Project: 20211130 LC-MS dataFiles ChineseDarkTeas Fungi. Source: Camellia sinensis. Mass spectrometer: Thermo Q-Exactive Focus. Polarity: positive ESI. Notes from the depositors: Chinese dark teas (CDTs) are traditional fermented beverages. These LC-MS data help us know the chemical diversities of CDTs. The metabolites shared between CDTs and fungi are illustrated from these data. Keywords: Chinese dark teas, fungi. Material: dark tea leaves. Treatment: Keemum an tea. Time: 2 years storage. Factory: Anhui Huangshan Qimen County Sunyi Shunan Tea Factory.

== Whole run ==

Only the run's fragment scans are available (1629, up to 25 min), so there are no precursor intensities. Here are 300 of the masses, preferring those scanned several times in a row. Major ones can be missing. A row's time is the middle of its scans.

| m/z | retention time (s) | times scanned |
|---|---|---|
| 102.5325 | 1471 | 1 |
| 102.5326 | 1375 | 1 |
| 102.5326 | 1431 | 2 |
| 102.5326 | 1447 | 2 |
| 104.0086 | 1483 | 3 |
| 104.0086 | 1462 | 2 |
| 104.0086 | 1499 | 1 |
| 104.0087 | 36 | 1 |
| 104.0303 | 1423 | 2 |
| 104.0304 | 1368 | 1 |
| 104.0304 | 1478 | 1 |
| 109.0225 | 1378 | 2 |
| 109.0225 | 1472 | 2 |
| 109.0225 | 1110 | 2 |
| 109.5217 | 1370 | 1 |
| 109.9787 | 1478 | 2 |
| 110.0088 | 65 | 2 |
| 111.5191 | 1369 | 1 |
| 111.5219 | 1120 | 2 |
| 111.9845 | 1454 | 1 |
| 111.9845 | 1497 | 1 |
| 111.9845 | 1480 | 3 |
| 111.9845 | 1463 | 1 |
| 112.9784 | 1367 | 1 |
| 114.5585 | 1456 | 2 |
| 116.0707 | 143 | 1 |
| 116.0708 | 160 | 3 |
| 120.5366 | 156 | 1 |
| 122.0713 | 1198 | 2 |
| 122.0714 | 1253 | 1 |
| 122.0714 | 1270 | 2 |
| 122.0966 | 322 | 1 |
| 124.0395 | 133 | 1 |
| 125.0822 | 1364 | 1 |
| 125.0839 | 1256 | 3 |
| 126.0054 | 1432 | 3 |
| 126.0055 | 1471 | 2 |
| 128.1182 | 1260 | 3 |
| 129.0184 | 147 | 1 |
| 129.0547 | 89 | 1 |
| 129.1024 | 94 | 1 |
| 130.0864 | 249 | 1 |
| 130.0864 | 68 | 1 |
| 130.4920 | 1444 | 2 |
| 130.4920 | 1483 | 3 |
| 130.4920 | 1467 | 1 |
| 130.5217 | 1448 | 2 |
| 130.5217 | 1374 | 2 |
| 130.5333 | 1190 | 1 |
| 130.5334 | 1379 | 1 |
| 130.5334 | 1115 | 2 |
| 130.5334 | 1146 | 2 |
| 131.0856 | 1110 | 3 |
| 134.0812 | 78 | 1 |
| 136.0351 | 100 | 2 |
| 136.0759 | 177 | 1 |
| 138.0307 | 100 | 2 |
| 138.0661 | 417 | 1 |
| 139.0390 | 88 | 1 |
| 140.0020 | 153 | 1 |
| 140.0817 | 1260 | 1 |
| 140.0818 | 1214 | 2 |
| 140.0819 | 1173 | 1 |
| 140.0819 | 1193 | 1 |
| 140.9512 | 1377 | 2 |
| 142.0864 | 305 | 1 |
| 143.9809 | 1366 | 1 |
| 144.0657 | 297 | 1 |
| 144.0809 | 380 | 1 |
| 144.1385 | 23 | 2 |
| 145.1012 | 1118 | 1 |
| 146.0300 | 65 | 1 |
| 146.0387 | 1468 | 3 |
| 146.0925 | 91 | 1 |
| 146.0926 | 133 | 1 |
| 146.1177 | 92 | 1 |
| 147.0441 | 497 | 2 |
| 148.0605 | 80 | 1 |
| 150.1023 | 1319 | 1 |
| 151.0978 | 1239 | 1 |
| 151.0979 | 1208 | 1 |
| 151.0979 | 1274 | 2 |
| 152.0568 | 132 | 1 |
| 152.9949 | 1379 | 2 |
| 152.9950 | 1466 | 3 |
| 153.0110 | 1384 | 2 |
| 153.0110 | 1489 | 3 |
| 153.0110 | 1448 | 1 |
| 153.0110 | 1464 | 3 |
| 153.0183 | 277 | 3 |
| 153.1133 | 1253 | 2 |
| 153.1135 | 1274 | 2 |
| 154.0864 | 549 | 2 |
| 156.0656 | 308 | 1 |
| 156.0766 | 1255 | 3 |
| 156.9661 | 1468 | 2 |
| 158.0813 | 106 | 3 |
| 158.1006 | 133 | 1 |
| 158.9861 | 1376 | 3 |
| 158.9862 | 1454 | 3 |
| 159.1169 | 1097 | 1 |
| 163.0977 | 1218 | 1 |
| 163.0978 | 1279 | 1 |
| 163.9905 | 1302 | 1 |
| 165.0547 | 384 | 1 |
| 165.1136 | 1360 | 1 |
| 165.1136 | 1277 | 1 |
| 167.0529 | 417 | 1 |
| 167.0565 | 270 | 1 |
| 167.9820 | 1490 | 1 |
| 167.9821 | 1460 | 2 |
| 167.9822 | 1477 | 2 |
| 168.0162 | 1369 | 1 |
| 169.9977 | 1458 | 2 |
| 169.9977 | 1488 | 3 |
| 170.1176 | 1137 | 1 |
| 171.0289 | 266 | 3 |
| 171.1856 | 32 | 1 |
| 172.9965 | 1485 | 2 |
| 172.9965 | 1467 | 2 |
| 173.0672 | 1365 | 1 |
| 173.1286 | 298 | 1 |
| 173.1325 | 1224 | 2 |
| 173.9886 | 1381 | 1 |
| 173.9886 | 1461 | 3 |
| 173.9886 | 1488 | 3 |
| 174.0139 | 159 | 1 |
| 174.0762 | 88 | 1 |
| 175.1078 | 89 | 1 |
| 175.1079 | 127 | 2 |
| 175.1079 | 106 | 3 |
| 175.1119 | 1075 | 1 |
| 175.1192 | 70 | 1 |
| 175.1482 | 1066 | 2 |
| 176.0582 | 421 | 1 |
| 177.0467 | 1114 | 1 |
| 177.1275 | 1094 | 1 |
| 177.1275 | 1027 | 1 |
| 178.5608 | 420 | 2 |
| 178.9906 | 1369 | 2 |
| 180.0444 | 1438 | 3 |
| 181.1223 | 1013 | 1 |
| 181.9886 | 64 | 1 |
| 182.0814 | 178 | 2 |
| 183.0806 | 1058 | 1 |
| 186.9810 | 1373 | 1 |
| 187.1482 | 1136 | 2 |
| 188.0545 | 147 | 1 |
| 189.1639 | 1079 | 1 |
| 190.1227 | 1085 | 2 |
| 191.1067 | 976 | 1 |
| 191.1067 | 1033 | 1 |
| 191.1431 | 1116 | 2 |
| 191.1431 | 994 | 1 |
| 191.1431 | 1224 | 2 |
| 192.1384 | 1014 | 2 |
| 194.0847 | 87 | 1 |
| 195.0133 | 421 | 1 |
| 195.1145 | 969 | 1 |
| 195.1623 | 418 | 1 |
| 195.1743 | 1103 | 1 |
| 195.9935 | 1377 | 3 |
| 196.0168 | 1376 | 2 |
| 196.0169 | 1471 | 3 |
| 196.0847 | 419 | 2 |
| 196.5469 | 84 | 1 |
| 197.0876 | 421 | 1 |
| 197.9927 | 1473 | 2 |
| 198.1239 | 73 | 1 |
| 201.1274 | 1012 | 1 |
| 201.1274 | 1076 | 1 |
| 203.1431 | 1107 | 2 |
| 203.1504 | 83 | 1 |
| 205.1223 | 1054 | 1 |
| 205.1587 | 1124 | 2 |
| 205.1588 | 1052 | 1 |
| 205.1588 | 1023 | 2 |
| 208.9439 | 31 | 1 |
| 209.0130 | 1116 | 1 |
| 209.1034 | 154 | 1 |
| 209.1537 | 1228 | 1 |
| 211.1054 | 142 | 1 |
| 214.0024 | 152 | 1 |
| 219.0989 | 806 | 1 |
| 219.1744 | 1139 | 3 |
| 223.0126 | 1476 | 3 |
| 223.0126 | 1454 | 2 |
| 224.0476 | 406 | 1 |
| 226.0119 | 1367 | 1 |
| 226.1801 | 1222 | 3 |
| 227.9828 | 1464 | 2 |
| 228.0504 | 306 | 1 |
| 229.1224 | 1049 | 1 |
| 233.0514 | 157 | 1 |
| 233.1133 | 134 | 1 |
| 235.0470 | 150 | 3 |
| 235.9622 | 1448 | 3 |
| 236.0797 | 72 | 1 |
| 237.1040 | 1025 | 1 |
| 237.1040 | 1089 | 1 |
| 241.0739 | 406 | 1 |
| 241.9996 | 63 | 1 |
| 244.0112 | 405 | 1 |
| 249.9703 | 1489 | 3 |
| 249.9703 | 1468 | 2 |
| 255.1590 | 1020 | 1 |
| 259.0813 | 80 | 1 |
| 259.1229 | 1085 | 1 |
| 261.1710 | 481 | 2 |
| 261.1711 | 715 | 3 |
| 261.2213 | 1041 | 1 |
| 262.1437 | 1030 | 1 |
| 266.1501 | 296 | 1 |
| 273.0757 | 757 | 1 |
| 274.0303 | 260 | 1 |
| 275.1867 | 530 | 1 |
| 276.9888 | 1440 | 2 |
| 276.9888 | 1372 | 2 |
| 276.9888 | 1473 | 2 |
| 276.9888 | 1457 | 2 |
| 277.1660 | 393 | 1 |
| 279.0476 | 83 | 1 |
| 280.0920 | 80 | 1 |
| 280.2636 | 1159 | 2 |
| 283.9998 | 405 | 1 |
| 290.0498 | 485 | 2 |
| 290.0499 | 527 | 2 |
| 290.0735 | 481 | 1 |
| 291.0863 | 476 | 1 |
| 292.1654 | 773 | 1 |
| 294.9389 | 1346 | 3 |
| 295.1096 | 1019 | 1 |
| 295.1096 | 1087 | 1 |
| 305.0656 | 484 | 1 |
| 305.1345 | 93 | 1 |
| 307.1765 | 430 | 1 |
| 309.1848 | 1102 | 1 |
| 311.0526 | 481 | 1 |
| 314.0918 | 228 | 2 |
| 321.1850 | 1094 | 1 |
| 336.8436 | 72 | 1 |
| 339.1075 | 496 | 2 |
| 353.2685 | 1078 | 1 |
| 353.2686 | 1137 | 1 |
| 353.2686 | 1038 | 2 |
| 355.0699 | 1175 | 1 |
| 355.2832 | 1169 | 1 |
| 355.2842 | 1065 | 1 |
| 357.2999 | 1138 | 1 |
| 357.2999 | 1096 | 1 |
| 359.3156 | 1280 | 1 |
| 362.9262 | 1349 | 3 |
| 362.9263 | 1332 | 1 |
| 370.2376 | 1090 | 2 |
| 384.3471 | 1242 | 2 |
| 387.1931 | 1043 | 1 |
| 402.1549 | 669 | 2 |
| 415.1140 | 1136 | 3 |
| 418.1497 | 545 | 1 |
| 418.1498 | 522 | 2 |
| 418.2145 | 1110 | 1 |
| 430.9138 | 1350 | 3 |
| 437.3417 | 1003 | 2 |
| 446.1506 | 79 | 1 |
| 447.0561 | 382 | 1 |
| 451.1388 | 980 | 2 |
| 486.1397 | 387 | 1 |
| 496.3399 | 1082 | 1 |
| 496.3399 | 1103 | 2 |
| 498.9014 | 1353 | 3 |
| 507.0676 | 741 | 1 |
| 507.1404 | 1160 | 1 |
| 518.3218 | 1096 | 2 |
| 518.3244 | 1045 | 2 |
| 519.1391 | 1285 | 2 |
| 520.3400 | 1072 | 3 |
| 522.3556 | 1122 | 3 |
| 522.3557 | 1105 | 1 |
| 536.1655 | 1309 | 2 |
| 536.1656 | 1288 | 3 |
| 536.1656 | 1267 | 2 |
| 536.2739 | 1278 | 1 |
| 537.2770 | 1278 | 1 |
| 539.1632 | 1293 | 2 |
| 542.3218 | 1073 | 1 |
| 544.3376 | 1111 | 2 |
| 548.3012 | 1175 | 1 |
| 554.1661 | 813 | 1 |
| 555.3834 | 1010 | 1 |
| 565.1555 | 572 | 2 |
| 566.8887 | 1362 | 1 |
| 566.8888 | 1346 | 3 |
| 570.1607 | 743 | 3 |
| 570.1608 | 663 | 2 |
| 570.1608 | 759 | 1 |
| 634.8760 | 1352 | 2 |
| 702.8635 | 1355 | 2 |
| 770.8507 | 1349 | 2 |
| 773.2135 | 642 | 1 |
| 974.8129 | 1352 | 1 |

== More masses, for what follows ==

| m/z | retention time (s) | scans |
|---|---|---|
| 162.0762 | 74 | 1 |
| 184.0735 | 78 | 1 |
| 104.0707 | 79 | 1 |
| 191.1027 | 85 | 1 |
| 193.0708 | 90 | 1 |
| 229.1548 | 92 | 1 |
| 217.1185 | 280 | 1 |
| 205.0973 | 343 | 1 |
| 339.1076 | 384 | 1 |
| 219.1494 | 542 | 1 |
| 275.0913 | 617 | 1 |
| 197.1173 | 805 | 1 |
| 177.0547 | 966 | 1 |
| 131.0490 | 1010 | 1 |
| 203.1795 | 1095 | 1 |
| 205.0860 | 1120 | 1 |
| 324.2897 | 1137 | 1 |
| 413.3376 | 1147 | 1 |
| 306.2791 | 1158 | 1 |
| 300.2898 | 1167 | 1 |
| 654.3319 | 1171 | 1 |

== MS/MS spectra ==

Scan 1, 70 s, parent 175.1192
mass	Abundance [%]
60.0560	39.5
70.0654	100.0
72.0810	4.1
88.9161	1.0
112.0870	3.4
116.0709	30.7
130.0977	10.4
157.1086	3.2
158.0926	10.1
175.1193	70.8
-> [M+H]+, C6H14N4O2, N=C(N)NCCCC(N)C(=O)O, Arginine [level 2].
Assigned peaks:
- 175.1193 precursor
- 158.0926 C6H12N3O2+ (NH3 lost)
- 130.0977 C5H12N3O+ (CH3NO lost)
- 116.0709 C5H10NO2+ (CH5N3 lost)
- 112.0870 C5H10N3+ (CH5NO2 lost)
- 72.0810 C4H10N+
- 70.0654 C4H8N+

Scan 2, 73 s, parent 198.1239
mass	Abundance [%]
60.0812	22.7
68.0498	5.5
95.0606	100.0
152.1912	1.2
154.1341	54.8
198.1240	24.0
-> Likely Hercynine, C[N+](C)(C)C(Cc1cnc[nH]1)C(=O)[O-] (C9H15N3O2, [M+H]+).
Chance of each structure for C9H15N3O2 [M+H]+:
- Hercynine, C[N+](C)(C)C(Cc1cnc[nH]1)C(=O)[O-], p=71%
- none of these, p=29%
Assigned peaks:
- 198.1240 precursor
- 154.1341 C8H16N3+ (CO2 lost)
- 95.0606 C5H7N2+
- 68.0498 C4H6N+
- 60.0812 C3H10N+ protonated trimethylamine

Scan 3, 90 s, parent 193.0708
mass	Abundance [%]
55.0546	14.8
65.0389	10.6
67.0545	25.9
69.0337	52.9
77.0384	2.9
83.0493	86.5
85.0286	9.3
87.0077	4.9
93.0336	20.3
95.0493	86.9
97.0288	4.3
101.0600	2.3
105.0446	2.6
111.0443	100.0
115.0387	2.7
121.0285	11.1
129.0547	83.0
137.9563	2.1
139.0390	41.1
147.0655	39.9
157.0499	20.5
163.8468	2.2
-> Putatively Quinic acid (C7H12O6, [M+H]+): O=C(O)C1(O)CC(O)C(O)C(O)C1.
Assigned peaks:
- 157.0499 C7H9O4+ (2 H2O lost)
- 147.0655 C6H11O4+ (CH2O2 lost)
- 139.0390 C7H7O3+ (3 H2O lost)
- 129.0547 C6H9O3+ (CH2O2 + H2O lost)
- 121.0285 C7H5O2+
- 115.0387 C5H7O3+ (C2H6O3 lost)
- 111.0443 C6H7O2+
- 101.0600 C5H9O2+ (C2H4O4 lost)
- 97.0288 C5H5O2+
- 95.0493 C6H7O+
- 93.0336 C6H5O+
- 87.0077 C3H3O3+
- 85.0286 C4H5O2+
- 83.0493 C5H7O+
- 69.0337 C4H5O+
- 67.0545 C5H7+
- 65.0389 C5H5+
- 55.0546 C4H7+

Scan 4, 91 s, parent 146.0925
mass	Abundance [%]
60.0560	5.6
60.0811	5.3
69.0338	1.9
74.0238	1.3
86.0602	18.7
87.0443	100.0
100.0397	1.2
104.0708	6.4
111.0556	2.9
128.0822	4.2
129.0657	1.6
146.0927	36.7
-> Neutral formula C5H11N3O2 ([M+H]+); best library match 4-guanidinobutanoic acid, SMILES NC(N)=NCCCC(=O)O.
Assigned peaks:
- 146.0927 precursor
- 129.0657 C5H9N2O2+ (NH3 lost)
- 128.0822 C5H10N3O+ (H2O lost)
- 111.0556 C5H7N2O+ (H2O + NH3 lost)
- 104.0708 C4H10NO2+ (CH2N2 lost)
- 87.0443 C4H7O2+ (CH5N3 lost)
- 86.0602 C4H8NO+ (CH4N2O lost)
- 69.0338 C4H5O+ (CH7N3O lost)
- 60.0811 C3H10N+ (C2H2N2O2 lost)

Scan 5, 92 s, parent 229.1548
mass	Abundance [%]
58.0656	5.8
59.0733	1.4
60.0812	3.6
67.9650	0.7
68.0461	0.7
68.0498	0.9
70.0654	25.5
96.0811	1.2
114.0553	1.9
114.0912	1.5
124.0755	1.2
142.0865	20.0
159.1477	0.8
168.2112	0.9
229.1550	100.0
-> [M]+ of C11H21N2O3; a weak lead is Tmap, CC(C(=O)N1CCCC1C(=O)[O-])[N+](C)(C)C or something close to it.
Chance of each structure for C11H20N2O3 [M]+:
- Tmap, CC(C(=O)N1CCCC1C(=O)[O-])[N+](C)(C)C, p=44%
- none of these, p=56%
Assigned peaks:
- 229.1550 precursor
- 142.0865 C7H12NO2+ (C4H9NO lost)
- 124.0755 C7H10NO+
- 114.0912 C6H12NO+
- 114.0553 C5H8NO2+
- 96.0811 C6H10N+
- 70.0654 C4H8N+
- 60.0812 C3H10N+
- 58.0656 C3H8N+

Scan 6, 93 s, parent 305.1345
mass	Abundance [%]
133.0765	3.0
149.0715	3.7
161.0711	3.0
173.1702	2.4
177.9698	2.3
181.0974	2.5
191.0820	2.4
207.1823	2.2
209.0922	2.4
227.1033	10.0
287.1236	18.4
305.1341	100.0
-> [M+H]+ of C12H20N2O7; a weak lead is Deoxyfructosazine, OCC(O)C(O)Cc1cnc(C(O)C(O)C(O)CO)cn1 or something close to it. Class: Diazines.
Chance of each structure for C12H20N2O7 [M+H]+:
- Deoxyfructosazine, OCC(O)C(O)Cc1cnc(C(O)C(O)C(O)CO)cn1, p=27%
- OCC(O)C(O)Cc1cncc(C(O)C(O)C(O)CO)n1, p=24%
- OCC(O)CC(O)c1cnc(C(O)C(O)C(O)CO)cn1, p=3%
- none of these, p=46%
Assigned peaks:
- 305.1341 precursor
- 287.1236 C12H19N2O6+ (H2O lost)
- 227.1033 C10H15N2O4+ (C2H6O3 lost)
- 209.0922 C10H13N2O3+
- 191.0820 C10H11N2O2+
- 181.0974 C9H13N2O2+
- 161.0711 C9H9N2O+
- 149.0715 C8H9N2O+
- 133.0765 C8H9N2+

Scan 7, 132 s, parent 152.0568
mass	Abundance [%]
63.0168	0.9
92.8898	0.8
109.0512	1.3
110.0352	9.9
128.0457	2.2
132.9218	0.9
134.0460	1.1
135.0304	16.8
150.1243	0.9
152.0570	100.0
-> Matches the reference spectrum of guanine. Formula C5H5N5O, ion [M+H]+, structure Nc1nc(=O)c2[nH]cnc2[nH]1.
Assigned peaks:
- 152.0570 precursor
- 135.0304 C5H3N4O+ (NH3 lost)
- 134.0460 C5H4N5+ (H2O lost)
- 110.0352 C4H4N3O+ (CH2N2 lost)
- 109.0512 C4H5N4+ (HNCO lost)

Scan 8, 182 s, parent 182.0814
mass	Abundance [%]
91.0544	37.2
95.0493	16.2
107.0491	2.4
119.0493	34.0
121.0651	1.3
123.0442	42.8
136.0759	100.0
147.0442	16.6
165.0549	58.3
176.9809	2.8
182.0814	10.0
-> [M+H]+, C9H11NO3, NC(Cc1ccc(O)cc1)C(=O)O, Tyrosine [level 2].
Assigned peaks:
- 182.0814 precursor
- 165.0549 C9H9O3+ (NH3 lost)
- 147.0442 C9H7O2+ (H2O + NH3 lost)
- 136.0759 C8H10NO+ (CH2O2 lost)
- 123.0442 C7H7O2+ (C2H5NO lost)
- 121.0651 C8H9O+ (CH3NO2 lost)
- 119.0493 C8H7O+ (CH5NO2 lost)
- 107.0491 C7H7O+ (C2H5NO2 lost)
- 95.0493 C6H7O+ (C3H5NO2 lost)
- 91.0544 C7H7+ (C2H5NO3 lost)

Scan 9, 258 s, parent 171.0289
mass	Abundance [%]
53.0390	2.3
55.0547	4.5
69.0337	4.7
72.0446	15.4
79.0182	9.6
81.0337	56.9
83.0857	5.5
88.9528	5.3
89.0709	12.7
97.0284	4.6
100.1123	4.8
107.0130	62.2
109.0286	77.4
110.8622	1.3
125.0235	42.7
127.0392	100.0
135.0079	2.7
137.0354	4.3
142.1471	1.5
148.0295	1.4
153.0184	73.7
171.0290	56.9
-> C7H6O5, seen as [M+H]+. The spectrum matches Gallic acid, c1(O)c(O)cc(C(=O)O)cc1O (MSI level 2).
Assigned peaks:
- 171.0290 precursor
- 153.0184 C7H5O4+ (H2O lost)
- 127.0392 C6H7O3+ (CO2 lost)
- 125.0235 C6H5O3+ (CH2O2 lost)
- 109.0286 C6H5O2+ (CH2O3 lost)
- 97.0284 C5H5O2+ (C2H2O3 lost)
- 81.0337 C5H5O+ (C2H2O4 lost)
- 69.0337 C4H5O+
- 53.0390 C4H5+

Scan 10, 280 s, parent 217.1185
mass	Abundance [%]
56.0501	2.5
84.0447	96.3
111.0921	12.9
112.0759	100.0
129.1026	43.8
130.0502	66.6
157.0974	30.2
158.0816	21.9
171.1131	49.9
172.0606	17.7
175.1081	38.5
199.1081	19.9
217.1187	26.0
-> Tentatively N-acetyltheanine, CCNC(=O)CCC(NC(C)=O)C(=O)O (C9H16N2O4, [M+H]+). Class: Carboxylic acids and derivatives.
Chance of each structure for C9H16N2O4 [M+H]+:
- N-acetyltheanine, CCNC(=O)CCC(NC(C)=O)C(=O)O, p=54%
- none of these, p=46%
Assigned peaks:
- 217.1187 precursor
- 199.1081 C9H15N2O3+ (H2O lost)
- 175.1081 C7H15N2O3+ (C2H2O lost)
- 172.0606 C7H10NO4+ (C2H7N lost)
- 171.1131 C8H15N2O2+ (CH2O2 lost)
- 158.0816 C7H12NO3+ (C2H5NO lost)
- 157.0974 C7H13N2O2+ (C2H4O2 lost)
- 130.0502 C5H8NO3+ (C4H9NO lost)
- 129.1026 C6H13N2O+ (C3H4O3 lost)
- 112.0759 C6H10NO+
- 111.0921 C6H11N2+
- 84.0447 C4H6NO+

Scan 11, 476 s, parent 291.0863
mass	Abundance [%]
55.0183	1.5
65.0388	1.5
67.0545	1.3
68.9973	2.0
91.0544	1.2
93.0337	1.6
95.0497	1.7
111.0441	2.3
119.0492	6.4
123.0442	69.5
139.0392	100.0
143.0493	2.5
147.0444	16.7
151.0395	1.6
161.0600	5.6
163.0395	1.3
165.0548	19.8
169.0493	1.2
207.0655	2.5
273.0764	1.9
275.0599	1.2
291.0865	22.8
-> Neutral formula C15H14O6 ([M+H]+); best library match epicatechin, SMILES Oc1cc(O)c2c(c1)OC(c1ccc(O)c(O)c1)C(O)C2. Alternative with the same formula: 3`,4,4`,5,7-Pentahydroxyflavan (Oc1cc(O)c2c(c1)OC(c1ccc(O)c(O)c1)CC2O).
Assigned peaks:
- 291.0865 precursor
- 273.0764 C15H13O5+ (H2O lost)
- 207.0655 C11H11O4+ (C4H4O2 lost)
- 169.0493 C8H9O4+
- 165.0548 C9H9O3+
- 163.0395 C9H7O3+
- 161.0600 C10H9O2+
- 151.0395 C8H7O3+
- 147.0444 C9H7O2+
- 143.0493 C10H7O+
- 139.0392 C7H7O3+
- 123.0442 C7H7O2+
- 119.0492 C8H7O+
- 111.0441 C6H7O2+
- 95.0497 C6H7O+
- 93.0337 C6H5O+
- 91.0544 C7H7+
- 68.9973 C3HO2+
- 67.0545 C5H7+
- 65.0388 C5H5+
- 55.0183 C3H3O+

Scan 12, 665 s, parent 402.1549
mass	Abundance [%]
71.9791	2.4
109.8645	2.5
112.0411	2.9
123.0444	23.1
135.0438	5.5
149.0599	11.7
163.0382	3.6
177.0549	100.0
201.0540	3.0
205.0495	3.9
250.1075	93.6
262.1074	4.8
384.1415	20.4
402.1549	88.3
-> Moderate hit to Puerins I-IV, CCN1C(=O)CCC1c1c(O)cc(O)c2c1OC(c1ccc(O)c(O)c1)C(O)C2; C21H23NO7 as [M+H]+. The formula is firmer than the structure.
Assigned peaks:
- 402.1549 precursor
- 262.1074 C14H16NO4+
- 250.1075 C13H16NO4+
- 205.0495 C11H9O4+
- 177.0549 C10H9O3+
- 135.0438 C8H7O2+
- 123.0444 C7H7O2+

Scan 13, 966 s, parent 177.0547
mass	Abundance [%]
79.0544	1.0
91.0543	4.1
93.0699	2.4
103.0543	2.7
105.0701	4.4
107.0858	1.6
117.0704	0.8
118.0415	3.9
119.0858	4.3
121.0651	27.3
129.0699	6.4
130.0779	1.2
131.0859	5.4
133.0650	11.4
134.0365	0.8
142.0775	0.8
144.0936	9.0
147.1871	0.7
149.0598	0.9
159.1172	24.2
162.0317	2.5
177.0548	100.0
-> [M+H]+ of C10H8O3; a weak lead is herniarin, COc1ccc2ccc(=O)oc2c1 or something close to it.
Chance of each structure for C10H8O3 [M+H]+:
- herniarin, COc1ccc2ccc(=O)oc2c1, p=48%
- 6-methoxycoumarin, COc1ccc2oc(=O)ccc2c1, p=6%
- 6-methoxy-3-methylidene-2-benzofuran-1-one, C=C1OC(=O)c2cc(OC)ccc21, p=4%
- none of these, p=42%
Assigned peaks:
- 177.0548 precursor
- 133.0650 C9H9O+ (CO2 lost)
- 121.0651 C8H9O+ (C2O2 lost)
- 118.0415 C8H6O+•
- 105.0701 C8H9+ (C2O3 lost)
- 103.0543 C8H7+ (C2H2O3 lost)
- 93.0699 C7H9+ (C3O3 lost)
- 91.0543 C7H7+ (C3H2O3 lost)

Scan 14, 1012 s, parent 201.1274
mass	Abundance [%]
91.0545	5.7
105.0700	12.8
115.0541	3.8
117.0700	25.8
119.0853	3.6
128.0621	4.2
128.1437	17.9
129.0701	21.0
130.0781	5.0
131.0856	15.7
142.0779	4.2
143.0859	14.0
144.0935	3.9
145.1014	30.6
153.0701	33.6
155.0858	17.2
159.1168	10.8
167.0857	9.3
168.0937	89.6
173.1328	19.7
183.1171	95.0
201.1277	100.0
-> [M+H-H2O]+ of C14H18O2; a weak lead is Pterosin B, Cc1cc2c(c(C)c1CCO)C(=O)C(C)C2 or something close to it.
Chance of each structure for C14H18O2 [M+H-H2O]+:
- Pterosin B, Cc1cc2c(c(C)c1CCO)C(=O)C(C)C2, p=41%
- none of these, p=59%
Assigned peaks:
- 201.1277 precursor
- 183.1171 C14H15+ (H2O lost)
- 173.1328 C13H17+ (CO lost)
- 168.0937 C13H12+•
- 167.0857 C13H11+
- 159.1168 C12H15+ (C2H2O lost)
- 155.0858 C12H11+ (C2H6O lost)
- 153.0701 C12H9+
- 145.1014 C11H13+ (C3H4O lost)
- 143.0859 C11H11+ (C3H6O lost)
- 131.0856 C10H11+ (C4H6O lost)
- 129.0701 C10H9+ (C4H8O lost)
- 117.0700 C9H9+ (C5H8O lost)
- 115.0541 C9H7+ (C5H10O lost)
- 105.0700 C8H9+ (C6H8O lost)
- 91.0545 C7H7+

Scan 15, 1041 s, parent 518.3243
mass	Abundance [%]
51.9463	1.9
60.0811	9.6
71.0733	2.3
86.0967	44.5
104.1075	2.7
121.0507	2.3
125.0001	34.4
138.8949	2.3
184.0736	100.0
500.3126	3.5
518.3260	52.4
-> Level 3: LPC 18:3 | C26H48NO7P | [M+H]+.
Assigned peaks:
- 518.3260 precursor
- 184.0736 C5H15NO4P+
- 125.0001 C2H6O4P+
- 86.0967 C5H12N+
- 60.0811 C3H10N+

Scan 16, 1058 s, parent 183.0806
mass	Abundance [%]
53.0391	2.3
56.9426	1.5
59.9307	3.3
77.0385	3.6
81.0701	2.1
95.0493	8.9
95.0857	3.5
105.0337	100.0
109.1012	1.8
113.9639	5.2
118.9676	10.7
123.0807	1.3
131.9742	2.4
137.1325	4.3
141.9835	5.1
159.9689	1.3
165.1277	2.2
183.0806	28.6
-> Likely Benzophenone, O=C(c1ccccc1)c1ccccc1 (C13H10O, [M+H]+).
Chance of each structure for C13H10O [M+H]+:
- Benzophenone, O=C(c1ccccc1)c1ccccc1, p=89%
- none of these, p=11%
Assigned peaks:
- 183.0806 precursor
- 105.0337 C7H5O+ benzoyl
- 95.0493 C6H7O+ (C7H4 lost)

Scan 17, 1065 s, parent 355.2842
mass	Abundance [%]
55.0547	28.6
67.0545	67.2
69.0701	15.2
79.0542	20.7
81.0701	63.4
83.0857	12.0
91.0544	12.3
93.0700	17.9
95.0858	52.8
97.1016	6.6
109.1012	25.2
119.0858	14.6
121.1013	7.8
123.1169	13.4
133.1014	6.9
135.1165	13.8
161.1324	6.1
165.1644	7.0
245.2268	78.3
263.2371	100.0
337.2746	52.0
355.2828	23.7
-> [M+H]+ of C21H38O4. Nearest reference: MG 18:2; the fit is partial.
Assigned peaks:
- 355.2828 precursor
- 337.2746 C21H37O3+ (H2O lost)
- 263.2371 C18H31O+ (C3H8O3 lost)
- 245.2268 C18H29+
- 165.1644 C12H21+
- 161.1324 C12H17+
- 135.1165 C10H15+
- 133.1014 C10H13+
- 123.1169 C9H15+
- 121.1013 C9H13+
- 119.0858 C9H11+
- 109.1012 C8H13+
- 97.1016 C7H13+
- 95.0858 C7H11+
- 93.0700 C7H9+
- 91.0544 C7H7+
- 83.0857 C6H11+
- 81.0701 C6H9+
- 79.0542 C6H7+

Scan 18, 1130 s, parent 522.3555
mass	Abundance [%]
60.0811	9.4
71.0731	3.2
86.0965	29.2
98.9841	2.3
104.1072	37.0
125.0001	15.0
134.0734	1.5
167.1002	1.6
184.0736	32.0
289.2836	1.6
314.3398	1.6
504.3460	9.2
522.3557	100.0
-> LPC 18:1, C26H52NO7P, [M+H]+; lysophosphatidylcholine by its class-specific fragments.
Assigned peaks:
- 522.3557 precursor
- 504.3460 C26H51NO6P+ (H2O lost)
- 184.0736 C5H15NO4P+
- 125.0001 C2H6O4P+
- 104.1072 C5H14NO+
- 98.9841 H4O4P+
- 86.0965 C5H12N+
- 60.0811 C3H10N+

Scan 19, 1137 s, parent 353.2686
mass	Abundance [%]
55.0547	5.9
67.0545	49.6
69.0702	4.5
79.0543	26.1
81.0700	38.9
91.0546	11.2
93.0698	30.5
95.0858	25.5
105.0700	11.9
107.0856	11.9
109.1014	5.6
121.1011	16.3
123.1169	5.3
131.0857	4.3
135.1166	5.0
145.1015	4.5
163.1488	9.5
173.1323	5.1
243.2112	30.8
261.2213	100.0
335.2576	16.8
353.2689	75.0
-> Lipid MG 18:3 (C21H36O4, [M+H]+); chains and positions are not fixed.
Assigned peaks:
- 353.2689 precursor
- 261.2213 C18H29O+ (C3H8O3 lost)
- 243.2112 C18H27+
- 173.1323 C13H17+
- 163.1488 C12H19+
- 145.1015 C11H13+
- 135.1166 C10H15+
- 131.0857 C10H11+
- 123.1169 C9H15+
- 121.1011 C9H13+
- 109.1014 C8H13+
- 107.0856 C8H11+
- 105.0700 C8H9+
- 95.0858 C7H11+
- 93.0698 C7H9+
- 91.0546 C7H7+
- 81.0700 C6H9+
- 79.0543 C6H7+
- 69.0702 C5H9+
- 67.0545 C5H7+
- 55.0547 C4H7+

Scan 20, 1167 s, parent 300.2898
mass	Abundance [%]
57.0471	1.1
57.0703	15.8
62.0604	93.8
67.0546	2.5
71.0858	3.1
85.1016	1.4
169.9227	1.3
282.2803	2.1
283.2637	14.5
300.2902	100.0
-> [M+H]+, C18H37NO2, CCCCCCCCCCCCCCCC(=O)NCCO, Palmitoylethanolamide [level 2] Shorthand NAE 16:0. Chain, branch and double-bond positions are not determined.
Assigned peaks:
- 300.2902 precursor
- 283.2637 C18H35O2+ (NH3 lost)
- 282.2803 C18H36NO+ (H2O lost)
- 85.1016 C6H13+
- 71.0858 C5H11+
- 67.0546 C5H7+
- 62.0604 C2H8NO+
- 57.0703 C4H9+

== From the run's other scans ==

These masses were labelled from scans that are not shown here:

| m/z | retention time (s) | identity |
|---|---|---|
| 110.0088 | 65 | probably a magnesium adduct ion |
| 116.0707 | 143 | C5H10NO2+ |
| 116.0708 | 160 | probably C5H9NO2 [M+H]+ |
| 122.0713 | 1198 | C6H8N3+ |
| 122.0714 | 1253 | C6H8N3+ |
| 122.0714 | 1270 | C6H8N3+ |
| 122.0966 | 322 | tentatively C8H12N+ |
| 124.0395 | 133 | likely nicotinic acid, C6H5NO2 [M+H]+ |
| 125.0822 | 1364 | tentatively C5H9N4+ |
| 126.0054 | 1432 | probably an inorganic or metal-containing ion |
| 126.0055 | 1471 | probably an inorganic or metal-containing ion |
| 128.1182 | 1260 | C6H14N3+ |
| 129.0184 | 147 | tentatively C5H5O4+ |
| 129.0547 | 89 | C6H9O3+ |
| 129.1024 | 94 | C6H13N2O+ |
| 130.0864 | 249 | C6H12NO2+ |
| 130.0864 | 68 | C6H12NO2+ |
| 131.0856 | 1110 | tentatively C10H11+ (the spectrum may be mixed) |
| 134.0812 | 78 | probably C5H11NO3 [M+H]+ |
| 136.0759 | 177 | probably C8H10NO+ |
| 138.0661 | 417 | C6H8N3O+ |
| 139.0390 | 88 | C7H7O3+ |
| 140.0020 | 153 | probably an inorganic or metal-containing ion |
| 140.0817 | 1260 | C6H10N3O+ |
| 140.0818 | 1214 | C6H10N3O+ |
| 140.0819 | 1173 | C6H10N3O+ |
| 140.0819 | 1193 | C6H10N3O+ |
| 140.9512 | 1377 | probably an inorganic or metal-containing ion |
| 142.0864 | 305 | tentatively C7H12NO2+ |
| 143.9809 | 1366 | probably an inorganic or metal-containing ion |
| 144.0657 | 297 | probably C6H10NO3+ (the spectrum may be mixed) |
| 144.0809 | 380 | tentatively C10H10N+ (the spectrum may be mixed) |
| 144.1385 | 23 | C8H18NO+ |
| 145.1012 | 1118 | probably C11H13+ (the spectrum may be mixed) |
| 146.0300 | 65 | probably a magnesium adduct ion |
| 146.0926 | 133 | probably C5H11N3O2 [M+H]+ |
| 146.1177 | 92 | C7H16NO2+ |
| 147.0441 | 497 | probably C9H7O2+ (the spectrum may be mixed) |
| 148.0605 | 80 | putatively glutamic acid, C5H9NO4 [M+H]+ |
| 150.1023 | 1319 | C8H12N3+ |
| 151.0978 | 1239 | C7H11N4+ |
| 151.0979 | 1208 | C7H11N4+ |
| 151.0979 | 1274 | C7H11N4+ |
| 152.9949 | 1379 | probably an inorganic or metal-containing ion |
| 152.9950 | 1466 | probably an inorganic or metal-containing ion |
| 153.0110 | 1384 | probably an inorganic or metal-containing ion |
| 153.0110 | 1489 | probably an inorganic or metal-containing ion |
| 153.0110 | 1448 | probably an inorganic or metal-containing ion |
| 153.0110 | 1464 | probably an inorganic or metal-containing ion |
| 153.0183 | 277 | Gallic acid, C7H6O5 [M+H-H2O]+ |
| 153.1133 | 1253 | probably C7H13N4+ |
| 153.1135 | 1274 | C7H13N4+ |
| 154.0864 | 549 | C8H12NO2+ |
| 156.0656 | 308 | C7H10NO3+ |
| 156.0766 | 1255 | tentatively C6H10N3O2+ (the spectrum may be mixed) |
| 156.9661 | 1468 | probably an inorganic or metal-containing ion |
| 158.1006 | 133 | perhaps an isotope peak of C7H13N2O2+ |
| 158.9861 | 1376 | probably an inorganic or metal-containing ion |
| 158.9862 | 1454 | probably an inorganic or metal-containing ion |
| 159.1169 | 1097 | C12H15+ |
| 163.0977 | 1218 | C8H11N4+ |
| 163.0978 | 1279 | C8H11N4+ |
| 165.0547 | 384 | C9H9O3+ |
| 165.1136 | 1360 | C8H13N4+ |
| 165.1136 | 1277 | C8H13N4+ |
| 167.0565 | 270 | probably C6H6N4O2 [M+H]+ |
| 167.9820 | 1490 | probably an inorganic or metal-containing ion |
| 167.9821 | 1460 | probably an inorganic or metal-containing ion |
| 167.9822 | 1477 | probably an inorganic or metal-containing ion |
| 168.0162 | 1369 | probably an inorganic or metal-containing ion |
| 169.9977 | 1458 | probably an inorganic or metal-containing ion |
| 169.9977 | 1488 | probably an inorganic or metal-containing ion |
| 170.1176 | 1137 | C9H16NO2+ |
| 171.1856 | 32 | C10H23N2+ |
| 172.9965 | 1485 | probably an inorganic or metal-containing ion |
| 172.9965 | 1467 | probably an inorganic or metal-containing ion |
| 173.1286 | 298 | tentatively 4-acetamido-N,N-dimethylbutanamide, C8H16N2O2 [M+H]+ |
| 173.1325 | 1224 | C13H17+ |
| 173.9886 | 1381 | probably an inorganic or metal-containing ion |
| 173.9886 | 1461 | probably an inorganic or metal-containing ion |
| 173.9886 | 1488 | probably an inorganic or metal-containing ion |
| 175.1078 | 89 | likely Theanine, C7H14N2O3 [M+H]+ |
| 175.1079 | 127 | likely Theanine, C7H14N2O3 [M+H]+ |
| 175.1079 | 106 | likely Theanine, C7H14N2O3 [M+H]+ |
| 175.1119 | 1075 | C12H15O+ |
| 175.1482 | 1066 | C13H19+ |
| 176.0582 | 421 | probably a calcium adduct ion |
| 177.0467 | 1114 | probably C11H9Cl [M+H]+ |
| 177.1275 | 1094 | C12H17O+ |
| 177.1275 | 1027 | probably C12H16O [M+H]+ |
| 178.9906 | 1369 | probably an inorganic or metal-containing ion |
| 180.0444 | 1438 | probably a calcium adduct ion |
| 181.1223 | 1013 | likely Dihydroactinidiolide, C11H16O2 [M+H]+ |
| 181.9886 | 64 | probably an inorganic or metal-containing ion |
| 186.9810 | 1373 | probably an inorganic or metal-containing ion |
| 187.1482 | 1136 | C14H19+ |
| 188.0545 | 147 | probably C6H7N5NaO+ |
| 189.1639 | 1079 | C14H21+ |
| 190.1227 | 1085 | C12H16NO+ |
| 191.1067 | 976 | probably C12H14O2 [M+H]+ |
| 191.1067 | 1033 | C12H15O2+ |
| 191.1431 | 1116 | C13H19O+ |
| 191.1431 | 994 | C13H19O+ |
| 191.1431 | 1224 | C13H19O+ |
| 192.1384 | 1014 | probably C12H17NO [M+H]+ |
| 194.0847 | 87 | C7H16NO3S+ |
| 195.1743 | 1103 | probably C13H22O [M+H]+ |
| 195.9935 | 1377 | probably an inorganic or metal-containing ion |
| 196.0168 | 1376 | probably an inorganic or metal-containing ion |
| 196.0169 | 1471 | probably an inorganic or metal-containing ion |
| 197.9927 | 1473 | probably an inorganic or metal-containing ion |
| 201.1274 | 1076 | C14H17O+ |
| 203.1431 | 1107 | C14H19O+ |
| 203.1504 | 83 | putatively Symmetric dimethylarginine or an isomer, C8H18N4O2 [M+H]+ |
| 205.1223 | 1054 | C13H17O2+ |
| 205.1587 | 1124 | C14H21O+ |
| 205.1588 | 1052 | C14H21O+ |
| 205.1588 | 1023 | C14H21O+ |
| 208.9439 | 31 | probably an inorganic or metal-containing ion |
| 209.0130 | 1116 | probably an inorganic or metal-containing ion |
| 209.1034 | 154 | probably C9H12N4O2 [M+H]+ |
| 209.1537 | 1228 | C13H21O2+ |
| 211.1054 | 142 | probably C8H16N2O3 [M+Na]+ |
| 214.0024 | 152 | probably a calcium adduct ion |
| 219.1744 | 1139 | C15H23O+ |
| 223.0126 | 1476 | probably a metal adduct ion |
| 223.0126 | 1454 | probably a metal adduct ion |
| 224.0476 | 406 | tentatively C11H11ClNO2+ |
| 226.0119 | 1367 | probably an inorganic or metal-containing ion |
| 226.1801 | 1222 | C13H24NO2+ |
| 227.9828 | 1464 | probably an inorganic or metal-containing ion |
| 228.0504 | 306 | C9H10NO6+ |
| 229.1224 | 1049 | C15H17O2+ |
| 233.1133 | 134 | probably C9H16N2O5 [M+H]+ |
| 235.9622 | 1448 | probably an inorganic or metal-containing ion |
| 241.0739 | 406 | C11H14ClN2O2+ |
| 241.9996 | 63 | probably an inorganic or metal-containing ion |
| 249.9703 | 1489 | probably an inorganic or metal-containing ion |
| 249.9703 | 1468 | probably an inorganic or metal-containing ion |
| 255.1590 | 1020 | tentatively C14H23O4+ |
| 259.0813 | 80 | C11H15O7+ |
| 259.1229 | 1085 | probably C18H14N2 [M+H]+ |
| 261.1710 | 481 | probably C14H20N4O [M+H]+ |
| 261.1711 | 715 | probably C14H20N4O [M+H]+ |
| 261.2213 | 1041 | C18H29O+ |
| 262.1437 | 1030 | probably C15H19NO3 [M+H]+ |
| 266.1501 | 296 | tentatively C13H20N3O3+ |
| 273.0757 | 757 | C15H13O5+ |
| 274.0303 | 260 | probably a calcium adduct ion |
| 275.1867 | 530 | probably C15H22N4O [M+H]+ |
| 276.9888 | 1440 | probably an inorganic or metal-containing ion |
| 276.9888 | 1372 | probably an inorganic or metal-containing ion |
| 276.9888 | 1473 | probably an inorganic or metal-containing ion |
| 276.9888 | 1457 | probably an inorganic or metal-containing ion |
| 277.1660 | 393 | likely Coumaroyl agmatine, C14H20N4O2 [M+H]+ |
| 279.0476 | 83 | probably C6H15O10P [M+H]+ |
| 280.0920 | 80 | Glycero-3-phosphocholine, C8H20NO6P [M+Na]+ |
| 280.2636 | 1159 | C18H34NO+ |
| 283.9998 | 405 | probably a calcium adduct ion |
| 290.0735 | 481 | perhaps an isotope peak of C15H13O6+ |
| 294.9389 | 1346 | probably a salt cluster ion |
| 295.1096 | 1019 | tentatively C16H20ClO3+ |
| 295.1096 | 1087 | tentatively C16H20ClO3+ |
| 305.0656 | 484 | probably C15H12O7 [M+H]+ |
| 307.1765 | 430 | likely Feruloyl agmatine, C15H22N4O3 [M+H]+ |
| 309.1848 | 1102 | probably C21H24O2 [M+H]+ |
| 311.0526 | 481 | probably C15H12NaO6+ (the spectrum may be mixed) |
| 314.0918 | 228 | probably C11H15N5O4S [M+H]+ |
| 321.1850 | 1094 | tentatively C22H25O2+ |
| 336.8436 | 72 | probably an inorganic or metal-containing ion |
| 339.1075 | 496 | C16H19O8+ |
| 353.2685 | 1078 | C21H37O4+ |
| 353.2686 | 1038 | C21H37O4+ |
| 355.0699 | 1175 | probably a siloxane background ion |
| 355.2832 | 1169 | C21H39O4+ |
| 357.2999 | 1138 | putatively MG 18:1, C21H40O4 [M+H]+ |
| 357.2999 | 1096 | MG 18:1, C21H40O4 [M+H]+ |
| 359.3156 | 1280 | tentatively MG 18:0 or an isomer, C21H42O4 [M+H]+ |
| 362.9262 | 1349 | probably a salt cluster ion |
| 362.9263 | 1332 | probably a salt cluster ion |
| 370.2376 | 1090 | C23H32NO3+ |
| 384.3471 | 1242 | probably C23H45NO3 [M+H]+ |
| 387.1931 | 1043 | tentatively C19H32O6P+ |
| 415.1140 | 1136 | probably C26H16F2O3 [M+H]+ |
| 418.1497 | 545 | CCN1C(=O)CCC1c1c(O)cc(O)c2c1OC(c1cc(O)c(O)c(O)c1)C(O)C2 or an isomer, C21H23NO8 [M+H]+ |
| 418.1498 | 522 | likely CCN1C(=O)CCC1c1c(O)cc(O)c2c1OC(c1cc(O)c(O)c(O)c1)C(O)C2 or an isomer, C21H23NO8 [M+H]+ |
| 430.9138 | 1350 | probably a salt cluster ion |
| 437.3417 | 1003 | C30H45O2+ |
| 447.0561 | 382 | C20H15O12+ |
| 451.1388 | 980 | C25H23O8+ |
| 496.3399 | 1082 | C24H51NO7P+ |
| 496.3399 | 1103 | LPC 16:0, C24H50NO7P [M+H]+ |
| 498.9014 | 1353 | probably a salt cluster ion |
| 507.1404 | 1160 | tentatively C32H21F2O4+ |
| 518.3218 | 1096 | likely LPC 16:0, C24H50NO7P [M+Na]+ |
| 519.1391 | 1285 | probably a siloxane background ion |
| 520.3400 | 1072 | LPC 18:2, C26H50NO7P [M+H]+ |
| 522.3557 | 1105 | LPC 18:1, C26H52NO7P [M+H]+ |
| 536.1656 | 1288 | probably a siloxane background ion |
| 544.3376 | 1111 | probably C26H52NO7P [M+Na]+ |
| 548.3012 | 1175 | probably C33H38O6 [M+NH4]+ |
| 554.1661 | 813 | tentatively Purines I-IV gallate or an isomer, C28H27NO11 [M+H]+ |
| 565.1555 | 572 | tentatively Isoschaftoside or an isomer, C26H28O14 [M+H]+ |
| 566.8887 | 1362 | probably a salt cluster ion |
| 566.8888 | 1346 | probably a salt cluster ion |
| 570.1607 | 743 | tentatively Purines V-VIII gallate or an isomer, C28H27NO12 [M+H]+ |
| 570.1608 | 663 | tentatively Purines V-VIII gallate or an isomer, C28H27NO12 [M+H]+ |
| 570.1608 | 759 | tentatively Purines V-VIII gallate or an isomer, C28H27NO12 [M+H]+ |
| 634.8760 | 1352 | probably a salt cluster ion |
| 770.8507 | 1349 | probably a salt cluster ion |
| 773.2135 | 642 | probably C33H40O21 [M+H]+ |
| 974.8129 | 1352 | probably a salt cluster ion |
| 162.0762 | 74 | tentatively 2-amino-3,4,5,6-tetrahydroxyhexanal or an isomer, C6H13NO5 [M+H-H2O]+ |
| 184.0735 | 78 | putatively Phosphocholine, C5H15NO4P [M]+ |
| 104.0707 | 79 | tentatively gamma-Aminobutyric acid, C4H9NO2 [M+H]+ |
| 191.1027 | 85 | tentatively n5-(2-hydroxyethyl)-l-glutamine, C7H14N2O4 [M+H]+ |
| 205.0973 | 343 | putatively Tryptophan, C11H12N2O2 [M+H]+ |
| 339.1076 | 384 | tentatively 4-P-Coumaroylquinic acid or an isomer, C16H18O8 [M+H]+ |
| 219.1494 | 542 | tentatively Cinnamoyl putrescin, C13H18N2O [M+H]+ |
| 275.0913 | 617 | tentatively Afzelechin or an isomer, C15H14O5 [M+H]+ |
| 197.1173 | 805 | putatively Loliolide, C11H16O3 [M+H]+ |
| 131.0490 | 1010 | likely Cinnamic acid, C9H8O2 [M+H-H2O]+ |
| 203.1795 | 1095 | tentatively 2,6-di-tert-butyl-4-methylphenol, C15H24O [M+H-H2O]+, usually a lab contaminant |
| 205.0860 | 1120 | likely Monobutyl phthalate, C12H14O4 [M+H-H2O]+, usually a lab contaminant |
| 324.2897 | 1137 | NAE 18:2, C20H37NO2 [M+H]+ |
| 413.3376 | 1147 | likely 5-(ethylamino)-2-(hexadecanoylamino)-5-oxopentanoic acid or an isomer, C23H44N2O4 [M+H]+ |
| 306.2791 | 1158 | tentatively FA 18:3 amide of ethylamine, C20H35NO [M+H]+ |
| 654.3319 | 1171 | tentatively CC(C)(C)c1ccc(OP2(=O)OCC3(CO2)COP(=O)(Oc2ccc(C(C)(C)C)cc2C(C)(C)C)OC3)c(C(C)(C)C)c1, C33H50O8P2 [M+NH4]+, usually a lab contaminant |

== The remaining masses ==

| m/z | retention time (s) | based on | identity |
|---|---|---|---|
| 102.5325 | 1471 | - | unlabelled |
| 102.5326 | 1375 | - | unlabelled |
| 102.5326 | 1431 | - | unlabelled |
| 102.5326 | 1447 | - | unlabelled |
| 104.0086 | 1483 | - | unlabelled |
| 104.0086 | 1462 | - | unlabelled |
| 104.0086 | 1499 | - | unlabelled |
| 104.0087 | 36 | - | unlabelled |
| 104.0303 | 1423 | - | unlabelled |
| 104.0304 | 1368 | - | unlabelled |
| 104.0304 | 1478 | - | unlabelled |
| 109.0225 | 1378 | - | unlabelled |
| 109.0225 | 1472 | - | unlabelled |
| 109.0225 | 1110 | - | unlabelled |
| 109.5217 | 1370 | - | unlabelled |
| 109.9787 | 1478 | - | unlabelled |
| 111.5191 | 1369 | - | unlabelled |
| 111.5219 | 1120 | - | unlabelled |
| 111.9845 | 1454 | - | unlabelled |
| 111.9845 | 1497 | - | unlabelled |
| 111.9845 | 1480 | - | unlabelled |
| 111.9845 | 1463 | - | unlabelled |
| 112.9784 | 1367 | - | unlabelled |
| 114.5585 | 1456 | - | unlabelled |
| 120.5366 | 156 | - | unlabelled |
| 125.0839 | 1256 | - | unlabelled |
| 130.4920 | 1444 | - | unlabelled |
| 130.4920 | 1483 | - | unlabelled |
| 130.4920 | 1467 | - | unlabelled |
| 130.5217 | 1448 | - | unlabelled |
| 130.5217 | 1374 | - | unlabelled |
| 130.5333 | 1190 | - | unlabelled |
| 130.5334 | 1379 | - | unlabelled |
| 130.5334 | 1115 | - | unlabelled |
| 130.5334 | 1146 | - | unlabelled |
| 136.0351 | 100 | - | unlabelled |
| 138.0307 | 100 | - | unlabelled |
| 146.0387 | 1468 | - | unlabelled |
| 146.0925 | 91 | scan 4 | putatively 4-guanidinobutanoic acid, C5H11N3O2 [M+H]+ |
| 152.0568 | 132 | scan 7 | putatively guanine, C5H5N5O [M+H]+ |
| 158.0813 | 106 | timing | probably [M+H-NH3]+ of the molecule that gives 175.1079 (likely Theanine) |
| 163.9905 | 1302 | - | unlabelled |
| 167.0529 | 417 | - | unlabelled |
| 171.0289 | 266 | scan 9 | putatively Gallic acid, C7H6O5 [M+H]+ |
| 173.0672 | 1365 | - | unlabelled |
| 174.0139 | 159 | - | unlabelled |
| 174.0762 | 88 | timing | probably [M+H-NH3]+ of the molecule that gives 191.1027 (tentatively n5-(2-hydroxyethyl)-l-glutamine) |
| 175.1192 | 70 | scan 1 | putatively Arginine, C6H14N4O2 [M+H]+ |
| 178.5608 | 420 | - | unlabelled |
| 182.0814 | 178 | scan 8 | putatively Tyrosine, C9H11NO3 [M+H]+ |
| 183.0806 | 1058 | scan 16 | likely Benzophenone, C13H10O [M+H]+, usually a lab contaminant |
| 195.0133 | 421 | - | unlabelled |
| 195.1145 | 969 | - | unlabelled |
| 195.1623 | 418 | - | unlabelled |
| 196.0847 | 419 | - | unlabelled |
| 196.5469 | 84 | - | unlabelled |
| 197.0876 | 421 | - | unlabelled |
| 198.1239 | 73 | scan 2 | likely Hercynine, C9H15N3O2 [M+H]+ |
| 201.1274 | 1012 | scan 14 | tentatively Pterosin B or an isomer, C14H18O2 [M+H-H2O]+ |
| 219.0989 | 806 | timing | probably [M+Na]+ of the molecule that gives 197.1173 (putatively Loliolide) |
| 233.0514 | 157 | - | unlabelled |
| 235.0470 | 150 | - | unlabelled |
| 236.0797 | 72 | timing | probably [M+K]+ of the molecule that gives 198.1239 (likely Hercynine) |
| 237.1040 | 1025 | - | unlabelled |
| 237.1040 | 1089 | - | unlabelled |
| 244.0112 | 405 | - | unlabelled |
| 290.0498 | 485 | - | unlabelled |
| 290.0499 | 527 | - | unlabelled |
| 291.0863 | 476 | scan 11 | putatively epicatechin or an isomer, C15H14O6 [M+H]+ |
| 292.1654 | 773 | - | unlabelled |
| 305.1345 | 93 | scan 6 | tentatively Deoxyfructosazine or an isomer, C12H20N2O7 [M+H]+ |
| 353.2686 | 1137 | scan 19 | MG 18:3, C21H36O4 [M+H]+ |
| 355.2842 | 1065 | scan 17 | tentatively MG 18:2 or an isomer, C21H38O4 [M+H]+ |
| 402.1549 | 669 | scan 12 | tentatively Puerins I-IV or an isomer, C21H23NO7 [M+H]+ |
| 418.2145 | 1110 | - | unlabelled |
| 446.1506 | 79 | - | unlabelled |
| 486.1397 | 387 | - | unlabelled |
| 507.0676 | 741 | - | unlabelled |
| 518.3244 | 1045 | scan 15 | LPC 18:3, C26H48NO7P [M+H]+ |
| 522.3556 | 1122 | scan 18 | LPC 18:1, C26H52NO7P [M+H]+ |
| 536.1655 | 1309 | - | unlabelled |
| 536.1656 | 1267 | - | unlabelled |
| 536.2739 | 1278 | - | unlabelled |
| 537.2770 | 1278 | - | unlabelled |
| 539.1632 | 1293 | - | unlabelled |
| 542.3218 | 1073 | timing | probably [M+Na]+ of the molecule that gives 520.3400 (LPC 18:2) |
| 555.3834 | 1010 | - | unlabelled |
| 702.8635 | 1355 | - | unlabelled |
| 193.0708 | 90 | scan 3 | putatively Quinic acid, C7H12O6 [M+H]+ |
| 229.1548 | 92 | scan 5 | tentatively Tmap or an isomer, C11H21N2O3 [M]+ |
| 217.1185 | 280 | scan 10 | tentatively N-acetyltheanine, C9H16N2O4 [M+H]+ |
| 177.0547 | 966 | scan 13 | tentatively herniarin or an isomer, C10H8O3 [M+H]+ |
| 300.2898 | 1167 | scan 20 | putatively Palmitoylethanolamide or an isomer, C18H37NO2 [M+H]+ |

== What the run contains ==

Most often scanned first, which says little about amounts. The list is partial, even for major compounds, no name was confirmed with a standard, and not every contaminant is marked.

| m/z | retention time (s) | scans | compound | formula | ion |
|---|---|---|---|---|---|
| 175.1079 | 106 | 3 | likely Theanine | C7H14N2O3 | [M+H]+ |
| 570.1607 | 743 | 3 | tentatively Purines V-VIII gallate or an isomer | C28H27NO12 | [M+H]+ |
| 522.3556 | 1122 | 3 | LPC 18:1 | C26H52NO7P | [M+H]+ |
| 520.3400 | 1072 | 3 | LPC 18:2 | C26H50NO7P | [M+H]+ |
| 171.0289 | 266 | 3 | putatively Gallic acid | C7H6O5 | [M+H]+ |
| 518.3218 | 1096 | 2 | likely LPC 16:0 | C24H50NO7P | [M+Na]+ |
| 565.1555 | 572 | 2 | tentatively Isoschaftoside or an isomer | C26H28O14 | [M+H]+ |
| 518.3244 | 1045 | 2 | LPC 18:3 | C26H48NO7P | [M+H]+ |
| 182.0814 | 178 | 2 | putatively Tyrosine | C9H11NO3 | [M+H]+ |
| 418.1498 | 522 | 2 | likely CCN1C(=O)CCC1c1c(O)cc(O)c2c1OC(c1cc(O)c(O)c(O)c1)C(O)C2 or an isomer | C21H23NO8 | [M+H]+ |
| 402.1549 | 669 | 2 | tentatively Puerins I-IV or an isomer | C21H23NO7 | [M+H]+ |
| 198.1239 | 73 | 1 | likely Hercynine | C9H15N3O2 | [M+H]+ |
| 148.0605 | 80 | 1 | putatively glutamic acid | C5H9NO4 | [M+H]+ |
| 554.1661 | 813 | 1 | tentatively Purines I-IV gallate or an isomer | C28H27NO11 | [M+H]+ |
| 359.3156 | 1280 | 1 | tentatively MG 18:0 or an isomer | C21H42O4 | [M+H]+ |
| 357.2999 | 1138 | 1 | putatively MG 18:1 | C21H40O4 | [M+H]+ |
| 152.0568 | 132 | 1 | putatively guanine | C5H5N5O | [M+H]+ |
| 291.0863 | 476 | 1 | putatively epicatechin or an isomer | C15H14O6 | [M+H]+ |
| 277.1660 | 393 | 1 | likely Coumaroyl agmatine | C14H20N4O2 | [M+H]+ |
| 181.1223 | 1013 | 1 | likely Dihydroactinidiolide | C11H16O2 | [M+H]+ |
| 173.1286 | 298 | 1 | tentatively 4-acetamido-N,N-dimethylbutanamide | C8H16N2O2 | [M+H]+ |
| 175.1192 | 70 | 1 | putatively Arginine | C6H14N4O2 | [M+H]+ |
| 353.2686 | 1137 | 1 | MG 18:3 | C21H36O4 | [M+H]+ |
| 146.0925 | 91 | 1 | putatively 4-guanidinobutanoic acid | C5H11N3O2 | [M+H]+ |
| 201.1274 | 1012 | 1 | tentatively Pterosin B or an isomer | C14H18O2 | [M+H-H2O]+ |
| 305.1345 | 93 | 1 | tentatively Deoxyfructosazine or an isomer | C12H20N2O7 | [M+H]+ |
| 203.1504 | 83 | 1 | putatively Symmetric dimethylarginine or an isomer | C8H18N4O2 | [M+H]+ |
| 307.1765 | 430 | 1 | likely Feruloyl agmatine | C15H22N4O3 | [M+H]+ |
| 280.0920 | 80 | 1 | Glycero-3-phosphocholine | C8H20NO6P | [M+Na]+ |
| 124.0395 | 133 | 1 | likely nicotinic acid | C6H5NO2 | [M+H]+ |
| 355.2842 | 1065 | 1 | tentatively MG 18:2 or an isomer | C21H38O4 | [M+H]+ |
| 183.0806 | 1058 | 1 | likely Benzophenone, usually a lab contaminant | C13H10O | [M+H]+ |
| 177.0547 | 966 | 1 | tentatively herniarin or an isomer | C10H8O3 | [M+H]+ |
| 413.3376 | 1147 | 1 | likely 5-(ethylamino)-2-(hexadecanoylamino)-5-oxopentanoic acid or an isomer | C23H44N2O4 | [M+H]+ |
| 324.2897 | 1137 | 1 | NAE 18:2 | C20H37NO2 | [M+H]+ |
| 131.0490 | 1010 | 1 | likely Cinnamic acid | C9H8O2 | [M+H-H2O]+ |
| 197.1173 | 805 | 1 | putatively Loliolide | C11H16O3 | [M+H]+ |
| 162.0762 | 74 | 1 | tentatively 2-amino-3,4,5,6-tetrahydroxyhexanal or an isomer | C6H13NO5 | [M+H-H2O]+ |
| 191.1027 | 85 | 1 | tentatively n5-(2-hydroxyethyl)-l-glutamine | C7H14N2O4 | [M+H]+ |
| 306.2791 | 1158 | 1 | tentatively FA 18:3 amide of ethylamine | C20H35NO | [M+H]+ |
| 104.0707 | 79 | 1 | tentatively gamma-Aminobutyric acid | C4H9NO2 | [M+H]+ |
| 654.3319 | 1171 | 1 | tentatively CC(C)(C)c1ccc(OP2(=O)OCC3(CO2)COP(=O)(Oc2ccc(C(C)(C)C)cc2C(C)(C)C)OC3)c(C(C)(C)C)c1, usually a lab contaminant | C33H50O8P2 | [M+NH4]+ |
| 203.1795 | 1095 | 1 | tentatively 2,6-di-tert-butyl-4-methylphenol, usually a lab contaminant | C15H24O | [M+H-H2O]+ |
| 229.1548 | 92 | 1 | tentatively Tmap or an isomer | C11H21N2O3 | [M]+ |
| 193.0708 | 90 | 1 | putatively Quinic acid | C7H12O6 | [M+H]+ |
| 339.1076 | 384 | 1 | tentatively 4-P-Coumaroylquinic acid or an isomer | C16H18O8 | [M+H]+ |
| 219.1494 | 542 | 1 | tentatively Cinnamoyl putrescin | C13H18N2O | [M+H]+ |
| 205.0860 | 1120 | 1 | likely Monobutyl phthalate, usually a lab contaminant | C12H14O4 | [M+H-H2O]+ |
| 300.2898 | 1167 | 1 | putatively Palmitoylethanolamide or an isomer | C18H37NO2 | [M+H]+ |
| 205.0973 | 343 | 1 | putatively Tryptophan | C11H12N2O2 | [M+H]+ |
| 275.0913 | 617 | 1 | tentatively Afzelechin or an isomer | C15H14O5 | [M+H]+ |
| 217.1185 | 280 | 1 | tentatively N-acetyltheanine | C9H16N2O4 | [M+H]+ |
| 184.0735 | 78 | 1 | putatively Phosphocholine | C5H15NO4P | [M]+ |